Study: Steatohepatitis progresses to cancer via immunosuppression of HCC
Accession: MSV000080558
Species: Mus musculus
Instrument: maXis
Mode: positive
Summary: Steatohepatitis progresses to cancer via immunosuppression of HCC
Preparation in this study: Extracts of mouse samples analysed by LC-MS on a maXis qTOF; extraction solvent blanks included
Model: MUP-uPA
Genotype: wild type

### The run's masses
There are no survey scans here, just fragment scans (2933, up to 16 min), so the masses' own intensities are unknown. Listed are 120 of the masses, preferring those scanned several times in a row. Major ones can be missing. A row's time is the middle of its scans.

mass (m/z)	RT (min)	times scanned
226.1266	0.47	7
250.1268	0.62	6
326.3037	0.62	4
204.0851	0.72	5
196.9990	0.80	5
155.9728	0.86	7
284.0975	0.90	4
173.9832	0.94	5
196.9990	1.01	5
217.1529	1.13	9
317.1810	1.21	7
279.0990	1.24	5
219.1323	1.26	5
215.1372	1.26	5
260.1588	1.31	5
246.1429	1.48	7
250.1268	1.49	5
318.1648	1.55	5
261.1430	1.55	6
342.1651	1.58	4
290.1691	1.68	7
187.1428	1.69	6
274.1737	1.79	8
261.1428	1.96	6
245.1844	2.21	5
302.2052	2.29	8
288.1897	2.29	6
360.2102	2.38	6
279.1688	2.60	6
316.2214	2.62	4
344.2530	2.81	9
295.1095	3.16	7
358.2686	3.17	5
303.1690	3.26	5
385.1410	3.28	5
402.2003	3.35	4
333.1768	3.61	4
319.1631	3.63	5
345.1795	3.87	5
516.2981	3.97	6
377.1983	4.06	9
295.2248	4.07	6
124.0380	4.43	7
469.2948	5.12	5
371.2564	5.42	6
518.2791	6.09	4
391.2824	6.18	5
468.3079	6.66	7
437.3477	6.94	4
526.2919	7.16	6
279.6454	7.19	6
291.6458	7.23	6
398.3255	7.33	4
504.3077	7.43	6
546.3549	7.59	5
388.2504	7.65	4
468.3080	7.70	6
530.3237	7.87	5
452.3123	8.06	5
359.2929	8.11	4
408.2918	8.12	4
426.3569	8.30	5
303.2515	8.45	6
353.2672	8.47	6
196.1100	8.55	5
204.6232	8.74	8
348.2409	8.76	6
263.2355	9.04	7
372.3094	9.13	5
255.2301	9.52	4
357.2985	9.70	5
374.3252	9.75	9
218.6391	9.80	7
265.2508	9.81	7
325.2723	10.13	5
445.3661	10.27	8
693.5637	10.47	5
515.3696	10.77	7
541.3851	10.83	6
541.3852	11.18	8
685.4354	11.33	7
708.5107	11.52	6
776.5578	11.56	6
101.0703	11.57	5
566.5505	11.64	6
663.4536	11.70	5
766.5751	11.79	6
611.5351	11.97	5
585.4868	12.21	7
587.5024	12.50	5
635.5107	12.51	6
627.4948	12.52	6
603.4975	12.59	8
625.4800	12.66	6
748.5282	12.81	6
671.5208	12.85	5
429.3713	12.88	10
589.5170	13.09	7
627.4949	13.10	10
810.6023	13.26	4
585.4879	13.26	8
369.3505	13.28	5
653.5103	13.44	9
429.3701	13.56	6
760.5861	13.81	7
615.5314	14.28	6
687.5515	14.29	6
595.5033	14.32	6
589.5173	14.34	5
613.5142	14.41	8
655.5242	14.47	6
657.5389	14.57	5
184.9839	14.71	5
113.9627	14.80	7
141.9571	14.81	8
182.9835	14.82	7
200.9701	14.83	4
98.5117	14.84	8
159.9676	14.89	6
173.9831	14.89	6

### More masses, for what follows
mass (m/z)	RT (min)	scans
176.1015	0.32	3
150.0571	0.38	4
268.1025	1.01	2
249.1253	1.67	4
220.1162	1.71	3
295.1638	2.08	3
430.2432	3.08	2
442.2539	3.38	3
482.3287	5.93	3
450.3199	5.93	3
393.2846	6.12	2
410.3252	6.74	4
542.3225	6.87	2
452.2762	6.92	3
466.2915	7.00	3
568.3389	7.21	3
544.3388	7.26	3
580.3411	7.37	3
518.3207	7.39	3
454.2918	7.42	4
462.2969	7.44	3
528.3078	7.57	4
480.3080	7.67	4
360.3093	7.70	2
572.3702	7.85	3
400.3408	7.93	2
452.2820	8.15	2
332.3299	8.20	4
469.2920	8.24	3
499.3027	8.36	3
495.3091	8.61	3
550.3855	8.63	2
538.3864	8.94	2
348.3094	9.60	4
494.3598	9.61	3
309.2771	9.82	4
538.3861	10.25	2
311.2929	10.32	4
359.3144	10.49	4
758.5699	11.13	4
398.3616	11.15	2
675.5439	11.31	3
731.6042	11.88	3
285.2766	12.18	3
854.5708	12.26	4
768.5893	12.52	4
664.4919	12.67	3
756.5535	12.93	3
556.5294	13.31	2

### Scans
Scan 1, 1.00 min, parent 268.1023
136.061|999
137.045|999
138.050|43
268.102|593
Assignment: Adenosine, Nc1ncnc2c1ncn2C1OC(CO)C(O)C1O; C10H13N5O4, [M+H]+. No standard was run. Class: Purine nucleosides.
Possible structures for C10H13N5O4 [M+H]+ (probability):
Adenosine, Nc1ncnc2c1ncn2C1OC(CO)C(O)C1O: 0.91
other: 0.09
Peaks:
268.102: precursor
137.045: C5H5N4O+
136.061: C5H6N5+ protonated adenine

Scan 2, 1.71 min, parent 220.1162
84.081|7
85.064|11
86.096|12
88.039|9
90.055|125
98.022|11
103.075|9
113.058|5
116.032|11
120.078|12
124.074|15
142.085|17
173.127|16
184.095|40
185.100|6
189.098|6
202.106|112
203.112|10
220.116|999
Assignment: Level 3: C9H17NO5 | [M+H]+ | pantothenic acid or isomer | CC(C)(CO)C(O)C(=O)NCCC(=O)O.
Peaks:
220.116: precursor
202.106: C9H16NO4+ (loss of H2O)
184.095: C9H14NO3+ (loss of 2 H2O)
142.085: C7H12NO2+ (loss of C2H6O3)
124.074: C7H10NO+
116.032: C4H6NO3+
103.075: C5H11O2+
98.022: C4H4NO2+
90.055: C3H8NO2+
85.064: C5H9O+

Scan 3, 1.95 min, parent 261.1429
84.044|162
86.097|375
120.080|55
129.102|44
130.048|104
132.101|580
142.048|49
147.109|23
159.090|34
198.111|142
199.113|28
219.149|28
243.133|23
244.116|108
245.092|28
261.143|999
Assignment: [M+H]+ of gamma-Glutamylleucine (C11H20N2O5); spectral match. C(CC(N)C(=O)O)C(O)=NC(CC(C)C)C(=O)O Stereochemistry is not determined.
Peaks:
261.143: precursor
244.116: C11H18NO5+ (loss of NH3)
243.133: C11H19N2O4+ (loss of H2O)
198.111: C10H16NO3+ (loss of CH5NO2)
142.048: C6H8NO3+
132.101: C6H14NO2+
130.048: C5H8NO3+
86.097: C5H12N+
84.044: C4H6NO+

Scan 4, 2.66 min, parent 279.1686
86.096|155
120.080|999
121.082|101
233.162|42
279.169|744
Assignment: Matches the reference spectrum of H-Phe-Leu-OH. Formula C15H22N2O3, ion [M+H]+, structure CC(C)CC(NC(=O)C(N)Cc1ccccc1)C(=O)O. The isomer Phenylalanylisoleucine (CCC(C)C(NC(=O)C(N)Cc1ccccc1)C(=O)O) fits about as well.
Peaks:
279.169: precursor
233.162: C14H21N2O+ (loss of CH2O2)
120.080: C8H10N+
86.096: C5H12N+

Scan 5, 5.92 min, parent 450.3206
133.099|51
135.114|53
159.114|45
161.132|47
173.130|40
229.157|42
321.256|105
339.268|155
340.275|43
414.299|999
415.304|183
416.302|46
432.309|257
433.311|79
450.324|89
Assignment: Tentative: Glycoursodeoxycholic acid (C26H43NO5, [M+H]+), CC(CCC(=O)NCC(=O)O)C1CCC2C3C(O)CC4CC(O)CCC4(C)C3CCC12C, or a close isomer.
Peaks:
432.309: C26H42NO4+ (loss of H2O)
414.299: C26H40NO3+ (loss of 2 H2O)
339.268: C24H35O+
321.256: C24H33+
229.157: C16H21O+
173.130: C13H17+
161.132: C12H17+
135.114: C10H15+

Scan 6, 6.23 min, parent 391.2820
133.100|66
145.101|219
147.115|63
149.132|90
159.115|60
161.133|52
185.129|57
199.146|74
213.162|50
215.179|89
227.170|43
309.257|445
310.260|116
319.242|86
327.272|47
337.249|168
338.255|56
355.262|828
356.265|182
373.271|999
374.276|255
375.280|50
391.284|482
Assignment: [M+H]+ of C24H38O4. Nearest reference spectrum 12-Ketolithocholic acid, CC(CCC(=O)O)C1CCC2C3CCC4CC(O)CCC4(C)C3CC(=O)C12C; the fit is partial, so an isomer is as likely.
Peaks:
391.284: precursor
373.271: C24H37O3+ (loss of H2O)
355.262: C24H35O2+ (loss of 2 H2O)
337.249: C24H33O+ (loss of 3 H2O)
319.242: C24H31+
309.257: C23H33+
215.179: C16H23+
213.162: C16H21+
199.146: C15H19+
161.133: C12H17+
149.132: C11H17+
145.101: C11H13+

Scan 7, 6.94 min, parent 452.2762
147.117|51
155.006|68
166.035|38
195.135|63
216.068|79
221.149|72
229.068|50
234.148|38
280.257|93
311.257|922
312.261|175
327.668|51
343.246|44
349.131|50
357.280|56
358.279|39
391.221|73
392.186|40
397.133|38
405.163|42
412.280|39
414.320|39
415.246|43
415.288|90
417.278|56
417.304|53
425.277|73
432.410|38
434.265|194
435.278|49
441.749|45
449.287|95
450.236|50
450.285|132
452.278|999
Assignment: Fragments are those of a lysophosphatidylethanolamine. Mass fits LPE 16:1, C21H42NO7P, as [M+H]+. Double-bond position and branching are not determined.
Peaks:
452.278: precursor
434.265: C21H41NO6P+ (loss of H2O)
391.221: C19H36O6P+ (loss of C2H7NO)
311.257: C19H35O3+
234.148: C14H20NO2+
195.135: C12H19O2+
147.117: C11H15+

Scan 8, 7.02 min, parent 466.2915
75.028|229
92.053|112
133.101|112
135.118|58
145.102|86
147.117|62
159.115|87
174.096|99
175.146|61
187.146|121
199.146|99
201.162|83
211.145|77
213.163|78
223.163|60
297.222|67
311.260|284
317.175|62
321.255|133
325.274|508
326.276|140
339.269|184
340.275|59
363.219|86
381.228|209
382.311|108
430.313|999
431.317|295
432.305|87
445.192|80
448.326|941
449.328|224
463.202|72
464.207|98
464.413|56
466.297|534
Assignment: Fragments are those of a lysophosphatidylethanolamine. Mass fits LPE 17:1, C22H44NO7P, as [M+H]+.
Peaks:
325.274: C20H37O3+
321.255: C17H38O3P+
297.222: C21H29O+
213.163: C16H21+
201.162: C15H21+
199.146: C15H19+
187.146: C14H19+
175.146: C13H19+
159.115: C12H15+
147.117: C11H15+
133.101: C10H13+

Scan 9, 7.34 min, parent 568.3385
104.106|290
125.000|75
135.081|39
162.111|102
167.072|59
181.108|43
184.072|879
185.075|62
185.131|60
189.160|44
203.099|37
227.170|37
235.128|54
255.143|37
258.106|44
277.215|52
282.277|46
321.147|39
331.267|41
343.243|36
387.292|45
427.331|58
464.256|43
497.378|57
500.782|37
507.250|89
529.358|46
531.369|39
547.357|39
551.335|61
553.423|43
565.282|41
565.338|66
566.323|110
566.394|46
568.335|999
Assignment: lysophosphatidylcholine; LPC 22:6; C30H50NO7P; [M+H]+. Double-bond position and branching are not determined.
Peaks:
568.335: precursor
464.256: C25H39NO5P+
427.331: C25H48O3P+
282.277: C18H36NO+
277.215: C18H29O2+
258.106: C8H21NO6P+
185.131: C14H17+
184.072: C5H15NO4P+
162.111: C7H16NO3+
125.000: C2H6O4P+
104.106: C5H14NO+

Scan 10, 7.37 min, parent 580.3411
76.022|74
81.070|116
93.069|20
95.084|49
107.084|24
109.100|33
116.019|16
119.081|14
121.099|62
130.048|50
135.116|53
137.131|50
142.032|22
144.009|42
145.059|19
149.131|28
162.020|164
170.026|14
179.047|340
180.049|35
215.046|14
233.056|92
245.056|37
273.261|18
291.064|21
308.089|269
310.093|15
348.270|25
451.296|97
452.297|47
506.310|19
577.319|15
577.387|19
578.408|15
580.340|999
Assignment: Tentatively CC(C)=CCCC(C)=CCCC(C)=CCCC(C)=CCSCC(NC(=O)CCC(N)C(=O)O)C(=O)NCC(=O)O or a related isomer (C30H49N3O6S, [M+H]+).
Peaks:
580.340: precursor
451.296: C25H43N2O3S+
273.261: C17H37S+
170.026: C7H8NO2S+
162.020: C5H8NO3S+
149.131: C11H17+
145.059: C5H9N2O3+
144.009: C5H6NO2S+
142.032: C6H8NOS+
137.131: C10H17+
135.116: C10H15+
130.048: C5H8NO3+
121.099: C9H13+
119.081: C4H11N2O2+
109.100: C8H13+
107.084: C8H11+
95.084: C7H11+
93.069: C7H9+
81.070: C6H9+
76.022: C2H6NS+

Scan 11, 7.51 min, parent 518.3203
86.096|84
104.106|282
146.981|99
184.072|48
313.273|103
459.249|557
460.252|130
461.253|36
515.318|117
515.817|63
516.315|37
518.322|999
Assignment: [M+Na]+ of C24H50NO7P. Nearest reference: LPC 16:0; the fit is partial.
Peaks:
518.322: precursor
459.249: C21H41NaO7P+ (loss of C3H9N)
313.273: C19H37O3+
146.981: C2H5NaO4P+
104.106: C5H14NO+
86.096: C5H12N+

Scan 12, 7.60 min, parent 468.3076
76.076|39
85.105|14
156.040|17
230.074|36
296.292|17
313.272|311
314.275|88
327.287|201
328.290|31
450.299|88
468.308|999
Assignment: Lipid: LPE 17:0 (C22H46NO7P, [M+H]+).
Peaks:
468.308: precursor
450.299: C22H45NO6P+ (loss of H2O)
327.287: C20H39O3+
313.272: C19H37O3+
296.292: C19H38NO+
156.040: C3H11NO4P+
76.076: C3H10NO+

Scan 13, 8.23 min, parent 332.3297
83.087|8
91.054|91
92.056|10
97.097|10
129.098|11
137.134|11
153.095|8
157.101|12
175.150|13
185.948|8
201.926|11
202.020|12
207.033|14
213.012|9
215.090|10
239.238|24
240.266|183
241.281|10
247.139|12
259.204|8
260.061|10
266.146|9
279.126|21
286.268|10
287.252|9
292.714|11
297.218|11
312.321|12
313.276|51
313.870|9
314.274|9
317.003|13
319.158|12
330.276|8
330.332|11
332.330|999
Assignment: Tentatively Benzyl-dimethyl-tetradecylammonium, CCCCCCCCCCCCCC[N+](C)(C)Cc1ccccc1 or a related isomer (C23H42N, [M]+). Class: Benzene and substituted derivatives.
Peaks:
332.330: precursor
240.266: C16H34N+ (loss of C7H8)
91.054: C7H7+

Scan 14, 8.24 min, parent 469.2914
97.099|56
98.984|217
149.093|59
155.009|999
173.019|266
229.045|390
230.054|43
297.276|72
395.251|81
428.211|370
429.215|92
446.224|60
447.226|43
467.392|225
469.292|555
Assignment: Likely the lipid LPG O-16:1 (C22H45O8P, [M+H]+).
Peaks:
469.292: precursor
395.251: C19H40O6P+ (loss of C3H6O2)
297.276: C19H37O2+
229.045: C6H14O7P+
173.019: C3H10O6P+
155.009: C3H8O5P+
98.984: H4O4P+

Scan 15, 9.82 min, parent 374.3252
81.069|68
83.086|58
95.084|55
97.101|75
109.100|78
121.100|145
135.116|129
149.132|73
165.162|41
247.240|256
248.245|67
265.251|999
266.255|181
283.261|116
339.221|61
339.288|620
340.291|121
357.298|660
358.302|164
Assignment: [M+NH4]+ of MG 18:1, C21H40O4.
Peaks:
357.298: C21H41O4+ (loss of NH3)
339.288: C21H39O3+ (loss of H2O + NH3)
283.261: C18H35O2+ (loss of C3H9NO2)
265.251: C18H33O+
247.240: C18H31+
165.162: C12H21+
149.132: C11H17+
135.116: C10H15+
121.100: C9H13+
109.100: C8H13+
97.101: C7H13+
95.084: C7H11+
83.086: C6H11+
81.069: C6H9+

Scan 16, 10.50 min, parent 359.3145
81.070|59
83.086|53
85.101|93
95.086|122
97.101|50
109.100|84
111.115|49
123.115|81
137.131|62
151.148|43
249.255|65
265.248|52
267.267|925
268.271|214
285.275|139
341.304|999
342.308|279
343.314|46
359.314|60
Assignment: Likely the lipid MG 18:0 (C21H42O4, [M+H]+).
Peaks:
359.314: precursor
341.304: C21H41O3+ (loss of H2O)
285.275: C18H37O2+ (loss of C3H6O2)
267.267: C18H35O+ (loss of C3H8O3)
265.248: C18H33O+
249.255: C18H33+
151.148: C11H19+
137.131: C10H17+
123.115: C9H15+
111.115: C8H15+
109.100: C8H13+
97.101: C7H13+
95.086: C7H11+
85.101: C6H13+
83.086: C6H11+
81.070: C6H9+

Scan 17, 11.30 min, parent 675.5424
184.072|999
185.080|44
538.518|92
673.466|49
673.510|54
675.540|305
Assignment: SM 32:1;O2, C37H75N2O6P, [M+H]+; sphingomyelin by its class-specific fragments.
Peaks:
675.540: precursor
538.518: C34H68NO3+
184.072: C5H15NO4P+

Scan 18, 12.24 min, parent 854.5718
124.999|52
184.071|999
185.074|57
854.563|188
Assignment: [M+H]+ of PC 42:10, C50H80NO8P.
Peaks:
854.563: precursor
184.071: C5H15NO4P+
124.999: C2H6O4P+

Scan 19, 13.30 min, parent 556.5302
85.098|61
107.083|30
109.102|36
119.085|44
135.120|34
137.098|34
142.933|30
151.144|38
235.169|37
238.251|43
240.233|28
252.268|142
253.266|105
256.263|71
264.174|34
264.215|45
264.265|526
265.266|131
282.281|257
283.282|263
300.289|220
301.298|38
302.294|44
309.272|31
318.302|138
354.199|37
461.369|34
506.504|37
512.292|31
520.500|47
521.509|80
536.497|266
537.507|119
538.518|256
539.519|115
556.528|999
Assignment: Tentatively the lipid Cer 34:0;O3 (C34H69NO4, [M+H]+).
Peaks:
556.528: precursor
538.518: C34H68NO3+ (loss of H2O)
300.289: C18H38NO2+
264.265: C18H34N+
264.215: C13H30NO4+
256.263: C16H34NO+
252.268: C17H34N+
238.251: C16H32N+
235.169: C15H23O2+
119.085: C9H11+
109.102: C8H13+

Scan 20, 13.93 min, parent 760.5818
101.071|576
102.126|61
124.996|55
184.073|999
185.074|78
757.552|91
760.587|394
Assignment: Lipid: PC 34:1 (C42H82NO8P, [M+H]+).
Peaks:
760.587: precursor
184.073: C5H15NO4P+
102.126: C6H16N+

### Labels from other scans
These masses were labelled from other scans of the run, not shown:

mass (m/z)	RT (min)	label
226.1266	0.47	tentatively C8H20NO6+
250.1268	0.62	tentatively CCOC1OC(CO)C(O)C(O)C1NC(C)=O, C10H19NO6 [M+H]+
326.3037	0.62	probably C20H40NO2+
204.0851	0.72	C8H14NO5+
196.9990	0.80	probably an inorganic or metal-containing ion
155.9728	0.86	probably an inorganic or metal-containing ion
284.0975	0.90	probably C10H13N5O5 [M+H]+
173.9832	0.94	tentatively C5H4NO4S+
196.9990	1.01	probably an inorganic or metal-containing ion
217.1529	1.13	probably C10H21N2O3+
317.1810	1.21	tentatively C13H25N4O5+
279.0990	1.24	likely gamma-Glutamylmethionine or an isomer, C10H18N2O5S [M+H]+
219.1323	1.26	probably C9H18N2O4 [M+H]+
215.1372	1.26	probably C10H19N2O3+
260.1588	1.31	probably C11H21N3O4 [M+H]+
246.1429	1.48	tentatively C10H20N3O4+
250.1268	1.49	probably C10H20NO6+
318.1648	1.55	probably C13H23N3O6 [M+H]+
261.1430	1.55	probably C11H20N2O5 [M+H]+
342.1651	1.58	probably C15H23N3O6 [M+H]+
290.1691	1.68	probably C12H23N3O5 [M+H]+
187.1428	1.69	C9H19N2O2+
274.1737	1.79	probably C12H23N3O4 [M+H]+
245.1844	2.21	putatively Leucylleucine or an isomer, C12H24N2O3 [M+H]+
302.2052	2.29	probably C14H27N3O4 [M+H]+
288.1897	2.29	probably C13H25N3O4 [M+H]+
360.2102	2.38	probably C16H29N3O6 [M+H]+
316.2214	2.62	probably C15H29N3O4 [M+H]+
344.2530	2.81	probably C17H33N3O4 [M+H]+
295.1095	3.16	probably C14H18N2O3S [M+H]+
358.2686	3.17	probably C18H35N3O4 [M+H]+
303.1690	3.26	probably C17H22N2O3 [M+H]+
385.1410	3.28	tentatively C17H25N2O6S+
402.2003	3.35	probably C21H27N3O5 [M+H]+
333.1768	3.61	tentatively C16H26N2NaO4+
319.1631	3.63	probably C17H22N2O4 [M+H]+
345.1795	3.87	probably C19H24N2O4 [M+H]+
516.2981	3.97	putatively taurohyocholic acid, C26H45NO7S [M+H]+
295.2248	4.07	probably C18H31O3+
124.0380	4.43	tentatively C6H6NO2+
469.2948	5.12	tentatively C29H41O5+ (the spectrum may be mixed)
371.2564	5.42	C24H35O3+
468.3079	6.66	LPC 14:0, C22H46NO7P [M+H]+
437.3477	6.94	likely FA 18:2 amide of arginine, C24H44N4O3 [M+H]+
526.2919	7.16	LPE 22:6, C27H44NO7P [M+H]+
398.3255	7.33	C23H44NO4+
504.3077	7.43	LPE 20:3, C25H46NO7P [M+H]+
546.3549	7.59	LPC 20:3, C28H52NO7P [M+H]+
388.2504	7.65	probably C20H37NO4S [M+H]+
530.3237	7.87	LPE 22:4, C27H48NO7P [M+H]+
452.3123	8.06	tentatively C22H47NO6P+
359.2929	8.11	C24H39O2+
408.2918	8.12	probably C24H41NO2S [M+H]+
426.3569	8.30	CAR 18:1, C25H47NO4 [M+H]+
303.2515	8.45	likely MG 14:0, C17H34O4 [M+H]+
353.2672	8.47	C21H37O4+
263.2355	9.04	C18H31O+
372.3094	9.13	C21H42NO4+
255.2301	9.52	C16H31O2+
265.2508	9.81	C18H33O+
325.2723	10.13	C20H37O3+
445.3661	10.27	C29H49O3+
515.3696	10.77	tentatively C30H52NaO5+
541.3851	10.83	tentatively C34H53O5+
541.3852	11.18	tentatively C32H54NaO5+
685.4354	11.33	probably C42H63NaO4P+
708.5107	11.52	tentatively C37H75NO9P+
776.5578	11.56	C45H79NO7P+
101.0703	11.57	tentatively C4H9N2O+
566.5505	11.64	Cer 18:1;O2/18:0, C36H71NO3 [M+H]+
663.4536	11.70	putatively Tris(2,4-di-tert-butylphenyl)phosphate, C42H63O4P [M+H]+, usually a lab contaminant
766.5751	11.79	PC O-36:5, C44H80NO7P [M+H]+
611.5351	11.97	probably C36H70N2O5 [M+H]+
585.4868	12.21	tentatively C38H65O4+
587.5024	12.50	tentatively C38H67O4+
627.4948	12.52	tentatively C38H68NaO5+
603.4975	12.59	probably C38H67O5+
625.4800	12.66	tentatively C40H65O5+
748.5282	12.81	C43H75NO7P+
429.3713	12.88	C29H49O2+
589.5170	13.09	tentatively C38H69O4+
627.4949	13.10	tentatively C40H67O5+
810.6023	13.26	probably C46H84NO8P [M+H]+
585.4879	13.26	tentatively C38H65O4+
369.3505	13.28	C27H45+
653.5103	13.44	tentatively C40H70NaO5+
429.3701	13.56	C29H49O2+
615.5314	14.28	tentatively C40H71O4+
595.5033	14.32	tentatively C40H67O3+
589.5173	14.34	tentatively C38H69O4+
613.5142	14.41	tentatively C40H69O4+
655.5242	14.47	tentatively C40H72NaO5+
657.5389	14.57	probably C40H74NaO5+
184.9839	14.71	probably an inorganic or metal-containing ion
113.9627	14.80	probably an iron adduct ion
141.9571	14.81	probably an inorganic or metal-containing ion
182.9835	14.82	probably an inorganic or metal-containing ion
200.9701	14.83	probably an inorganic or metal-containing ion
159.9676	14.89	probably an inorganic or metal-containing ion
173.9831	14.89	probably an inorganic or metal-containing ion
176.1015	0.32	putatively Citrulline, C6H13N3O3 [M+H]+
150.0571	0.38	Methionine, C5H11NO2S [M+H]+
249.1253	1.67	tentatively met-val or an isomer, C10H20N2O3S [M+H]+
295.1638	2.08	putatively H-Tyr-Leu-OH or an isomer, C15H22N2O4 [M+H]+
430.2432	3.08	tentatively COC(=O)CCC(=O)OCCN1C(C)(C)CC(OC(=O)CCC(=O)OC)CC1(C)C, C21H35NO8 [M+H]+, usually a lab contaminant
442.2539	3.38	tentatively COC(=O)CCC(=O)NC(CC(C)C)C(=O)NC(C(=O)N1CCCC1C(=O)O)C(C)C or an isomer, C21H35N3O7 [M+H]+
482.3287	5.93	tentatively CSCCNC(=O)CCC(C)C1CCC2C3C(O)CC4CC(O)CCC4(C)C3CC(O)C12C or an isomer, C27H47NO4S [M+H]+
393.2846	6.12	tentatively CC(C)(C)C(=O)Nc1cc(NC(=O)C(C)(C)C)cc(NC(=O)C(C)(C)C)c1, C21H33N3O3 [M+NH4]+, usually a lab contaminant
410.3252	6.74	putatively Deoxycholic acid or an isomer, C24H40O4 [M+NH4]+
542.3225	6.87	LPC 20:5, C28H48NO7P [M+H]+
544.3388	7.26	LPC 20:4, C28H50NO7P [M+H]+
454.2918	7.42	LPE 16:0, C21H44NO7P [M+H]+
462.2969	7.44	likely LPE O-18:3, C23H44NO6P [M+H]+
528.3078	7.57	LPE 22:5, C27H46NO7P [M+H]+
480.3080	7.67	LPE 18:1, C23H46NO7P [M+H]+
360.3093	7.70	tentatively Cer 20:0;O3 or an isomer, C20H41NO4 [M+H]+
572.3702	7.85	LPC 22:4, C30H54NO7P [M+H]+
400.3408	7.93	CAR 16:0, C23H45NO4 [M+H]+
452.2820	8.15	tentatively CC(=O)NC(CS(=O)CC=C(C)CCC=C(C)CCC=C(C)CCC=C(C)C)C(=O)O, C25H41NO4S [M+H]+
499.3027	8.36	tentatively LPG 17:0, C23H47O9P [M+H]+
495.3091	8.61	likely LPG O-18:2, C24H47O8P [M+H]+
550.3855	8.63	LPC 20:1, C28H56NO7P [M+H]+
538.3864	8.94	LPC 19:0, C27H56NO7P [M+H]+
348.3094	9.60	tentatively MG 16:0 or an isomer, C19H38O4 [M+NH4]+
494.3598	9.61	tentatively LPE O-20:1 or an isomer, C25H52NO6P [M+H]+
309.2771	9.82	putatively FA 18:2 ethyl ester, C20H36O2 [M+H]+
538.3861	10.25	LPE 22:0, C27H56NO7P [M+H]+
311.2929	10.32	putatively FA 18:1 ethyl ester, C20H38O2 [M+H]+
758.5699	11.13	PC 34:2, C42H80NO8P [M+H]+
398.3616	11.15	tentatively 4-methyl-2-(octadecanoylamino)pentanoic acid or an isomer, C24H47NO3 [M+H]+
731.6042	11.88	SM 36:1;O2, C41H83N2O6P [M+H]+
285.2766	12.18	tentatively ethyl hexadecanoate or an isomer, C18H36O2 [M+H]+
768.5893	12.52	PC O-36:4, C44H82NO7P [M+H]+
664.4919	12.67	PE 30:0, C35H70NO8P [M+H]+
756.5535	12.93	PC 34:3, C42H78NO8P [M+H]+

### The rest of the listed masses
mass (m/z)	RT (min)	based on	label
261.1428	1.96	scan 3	putatively gamma-Glutamylleucine or an isomer, C11H20N2O5 [M+H]+
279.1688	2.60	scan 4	putatively H-Phe-Leu-OH or an isomer, C15H22N2O3 [M+H]+
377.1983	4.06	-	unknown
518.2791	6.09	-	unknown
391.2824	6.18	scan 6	tentatively 12-Ketolithocholic acid or an isomer, C24H38O4 [M+H]+
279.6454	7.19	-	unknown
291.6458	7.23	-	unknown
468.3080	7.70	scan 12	LPE 17:0, C22H46NO7P [M+H]+
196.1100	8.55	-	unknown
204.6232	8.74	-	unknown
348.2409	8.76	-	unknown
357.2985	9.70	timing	probably [M+H]+ of the molecule that gives 374.3252 (MG 18:1)
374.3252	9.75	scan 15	MG 18:1, C21H40O4 [M+NH4]+
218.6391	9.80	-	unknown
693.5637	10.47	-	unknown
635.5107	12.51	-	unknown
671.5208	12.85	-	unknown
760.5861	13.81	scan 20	PC 34:1, C42H82NO8P [M+H]+
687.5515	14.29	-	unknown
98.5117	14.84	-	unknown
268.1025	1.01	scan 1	Adenosine, C10H13N5O4 [M+H]+
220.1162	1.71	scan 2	tentatively pantothenic acid or an isomer, C9H17NO5 [M+H]+
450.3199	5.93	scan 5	tentatively Glycoursodeoxycholic acid or an isomer, C26H43NO5 [M+H]+
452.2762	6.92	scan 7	LPE 16:1, C21H42NO7P [M+H]+
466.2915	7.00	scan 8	LPE 17:1, C22H44NO7P [M+H]+
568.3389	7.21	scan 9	LPC 22:6, C30H50NO7P [M+H]+
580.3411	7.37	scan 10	tentatively CC(C)=CCCC(C)=CCCC(C)=CCCC(C)=CCSCC(NC(=O)CCC(N)C(=O)O)C(=O)NCC(=O)O or an isomer, C30H49N3O6S [M+H]+
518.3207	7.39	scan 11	tentatively LPC 16:0 or an isomer, C24H50NO7P [M+Na]+
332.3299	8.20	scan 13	tentatively Benzyl-dimethyl-tetradecylammonium or an isomer, C23H42N [M]+, usually a lab contaminant
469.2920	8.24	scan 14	likely LPG O-16:1, C22H45O8P [M+H]+
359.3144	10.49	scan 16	likely MG 18:0, C21H42O4 [M+H]+
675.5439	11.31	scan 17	SM 32:1;O2, C37H75N2O6P [M+H]+
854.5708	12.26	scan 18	PC 42:10, C50H80NO8P [M+H]+
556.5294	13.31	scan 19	tentatively Cer 34:0;O3, C34H69NO4 [M+H]+

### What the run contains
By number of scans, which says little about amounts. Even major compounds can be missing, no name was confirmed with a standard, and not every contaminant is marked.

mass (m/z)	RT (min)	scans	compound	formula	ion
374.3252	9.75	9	MG 18:1	C21H40O4	[M+NH4]+
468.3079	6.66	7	LPC 14:0	C22H46NO7P	[M+H]+
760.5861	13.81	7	PC 34:1	C42H82NO8P	[M+H]+
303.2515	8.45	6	likely MG 14:0	C17H34O4	[M+H]+
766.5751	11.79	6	PC O-36:5	C44H80NO7P	[M+H]+
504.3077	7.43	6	LPE 20:3	C25H46NO7P	[M+H]+
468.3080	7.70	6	LPE 17:0	C22H46NO7P	[M+H]+
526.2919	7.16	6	LPE 22:6	C27H44NO7P	[M+H]+
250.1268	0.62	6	tentatively CCOC1OC(CO)C(O)C(O)C1NC(C)=O	C10H19NO6	[M+H]+
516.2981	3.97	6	putatively taurohyocholic acid	C26H45NO7S	[M+H]+
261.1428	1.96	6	putatively gamma-Glutamylleucine or an isomer	C11H20N2O5	[M+H]+
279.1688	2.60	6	putatively H-Phe-Leu-OH or an isomer	C15H22N2O3	[M+H]+
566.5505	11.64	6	Cer 18:1;O2/18:0	C36H71NO3	[M+H]+
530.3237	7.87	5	LPE 22:4	C27H48NO7P	[M+H]+
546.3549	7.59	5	LPC 20:3	C28H52NO7P	[M+H]+
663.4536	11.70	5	putatively Tris(2,4-di-tert-butylphenyl)phosphate, usually a lab contaminant	C42H63O4P	[M+H]+
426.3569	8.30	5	CAR 18:1	C25H47NO4	[M+H]+
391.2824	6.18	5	tentatively 12-Ketolithocholic acid or an isomer	C24H38O4	[M+H]+
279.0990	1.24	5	likely gamma-Glutamylmethionine or an isomer	C10H18N2O5S	[M+H]+
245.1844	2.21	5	putatively Leucylleucine or an isomer	C12H24N2O3	[M+H]+
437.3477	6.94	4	likely FA 18:2 amide of arginine	C24H44N4O3	[M+H]+
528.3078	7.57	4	LPE 22:5	C27H46NO7P	[M+H]+
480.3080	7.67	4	LPE 18:1	C23H46NO7P	[M+H]+
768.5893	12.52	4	PC O-36:4	C44H82NO7P	[M+H]+
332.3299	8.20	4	tentatively Benzyl-dimethyl-tetradecylammonium or an isomer, usually a lab contaminant	C23H42N	[M]+
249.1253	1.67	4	tentatively met-val or an isomer	C10H20N2O3S	[M+H]+
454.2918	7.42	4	LPE 16:0	C21H44NO7P	[M+H]+
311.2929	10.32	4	putatively FA 18:1 ethyl ester	C20H38O2	[M+H]+
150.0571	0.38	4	Methionine	C5H11NO2S	[M+H]+
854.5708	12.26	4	PC 42:10	C50H80NO8P	[M+H]+
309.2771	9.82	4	putatively FA 18:2 ethyl ester	C20H36O2	[M+H]+
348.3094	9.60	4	tentatively MG 16:0 or an isomer	C19H38O4	[M+NH4]+
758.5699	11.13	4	PC 34:2	C42H80NO8P	[M+H]+
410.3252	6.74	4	putatively Deoxycholic acid or an isomer	C24H40O4	[M+NH4]+
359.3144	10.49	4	likely MG 18:0	C21H42O4	[M+H]+
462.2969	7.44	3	likely LPE O-18:3	C23H44NO6P	[M+H]+
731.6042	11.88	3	SM 36:1;O2	C41H83N2O6P	[M+H]+
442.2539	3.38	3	tentatively COC(=O)CCC(=O)NC(CC(C)C)C(=O)NC(C(=O)N1CCCC1C(=O)O)C(C)C or an isomer	C21H35N3O7	[M+H]+
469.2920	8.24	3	likely LPG O-16:1	C22H45O8P	[M+H]+
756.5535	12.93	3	PC 34:3	C42H78NO8P	[M+H]+
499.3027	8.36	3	tentatively LPG 17:0	C23H47O9P	[M+H]+
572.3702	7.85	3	LPC 22:4	C30H54NO7P	[M+H]+
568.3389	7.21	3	LPC 22:6	C30H50NO7P	[M+H]+
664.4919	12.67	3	PE 30:0	C35H70NO8P	[M+H]+
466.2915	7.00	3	LPE 17:1	C22H44NO7P	[M+H]+
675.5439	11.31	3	SM 32:1;O2	C37H75N2O6P	[M+H]+
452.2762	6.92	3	LPE 16:1	C21H42NO7P	[M+H]+
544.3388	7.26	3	LPC 20:4	C28H50NO7P	[M+H]+
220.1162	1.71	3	tentatively pantothenic acid or an isomer	C9H17NO5	[M+H]+
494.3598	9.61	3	tentatively LPE O-20:1 or an isomer	C25H52NO6P	[M+H]+
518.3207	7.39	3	tentatively LPC 16:0 or an isomer	C24H50NO7P	[M+Na]+
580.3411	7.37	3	tentatively CC(C)=CCCC(C)=CCCC(C)=CCCC(C)=CCSCC(NC(=O)CCC(N)C(=O)O)C(=O)NCC(=O)O or an isomer	C30H49N3O6S	[M+H]+
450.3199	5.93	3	tentatively Glycoursodeoxycholic acid or an isomer	C26H43NO5	[M+H]+
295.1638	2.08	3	putatively H-Tyr-Leu-OH or an isomer	C15H22N2O4	[M+H]+
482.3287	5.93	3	tentatively CSCCNC(=O)CCC(C)C1CCC2C3C(O)CC4CC(O)CCC4(C)C3CC(O)C12C or an isomer	C27H47NO4S	[M+H]+
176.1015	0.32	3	putatively Citrulline	C6H13N3O3	[M+H]+
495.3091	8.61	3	likely LPG O-18:2	C24H47O8P	[M+H]+
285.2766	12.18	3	tentatively ethyl hexadecanoate or an isomer	C18H36O2	[M+H]+
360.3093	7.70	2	tentatively Cer 20:0;O3 or an isomer	C20H41NO4	[M+H]+
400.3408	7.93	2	CAR 16:0	C23H45NO4	[M+H]+
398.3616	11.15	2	tentatively 4-methyl-2-(octadecanoylamino)pentanoic acid or an isomer	C24H47NO3	[M+H]+
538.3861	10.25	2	LPE 22:0	C27H56NO7P	[M+H]+
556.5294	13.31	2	tentatively Cer 34:0;O3	C34H69NO4	[M+H]+
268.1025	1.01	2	Adenosine	C10H13N5O4	[M+H]+
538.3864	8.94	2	LPC 19:0	C27H56NO7P	[M+H]+
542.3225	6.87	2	LPC 20:5	C28H48NO7P	[M+H]+
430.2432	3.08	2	tentatively COC(=O)CCC(=O)OCCN1C(C)(C)CC(OC(=O)CCC(=O)OC)CC1(C)C, usually a lab contaminant	C21H35NO8	[M+H]+
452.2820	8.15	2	tentatively CC(=O)NC(CS(=O)CC=C(C)CCC=C(C)CCC=C(C)CCC=C(C)C)C(=O)O	C25H41NO4S	[M+H]+
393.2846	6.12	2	tentatively CC(C)(C)C(=O)Nc1cc(NC(=O)C(C)(C)C)cc(NC(=O)C(C)(C)C)c1, usually a lab contaminant	C21H33N3O3	[M+NH4]+
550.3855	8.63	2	LPC 20:1	C28H56NO7P	[M+H]+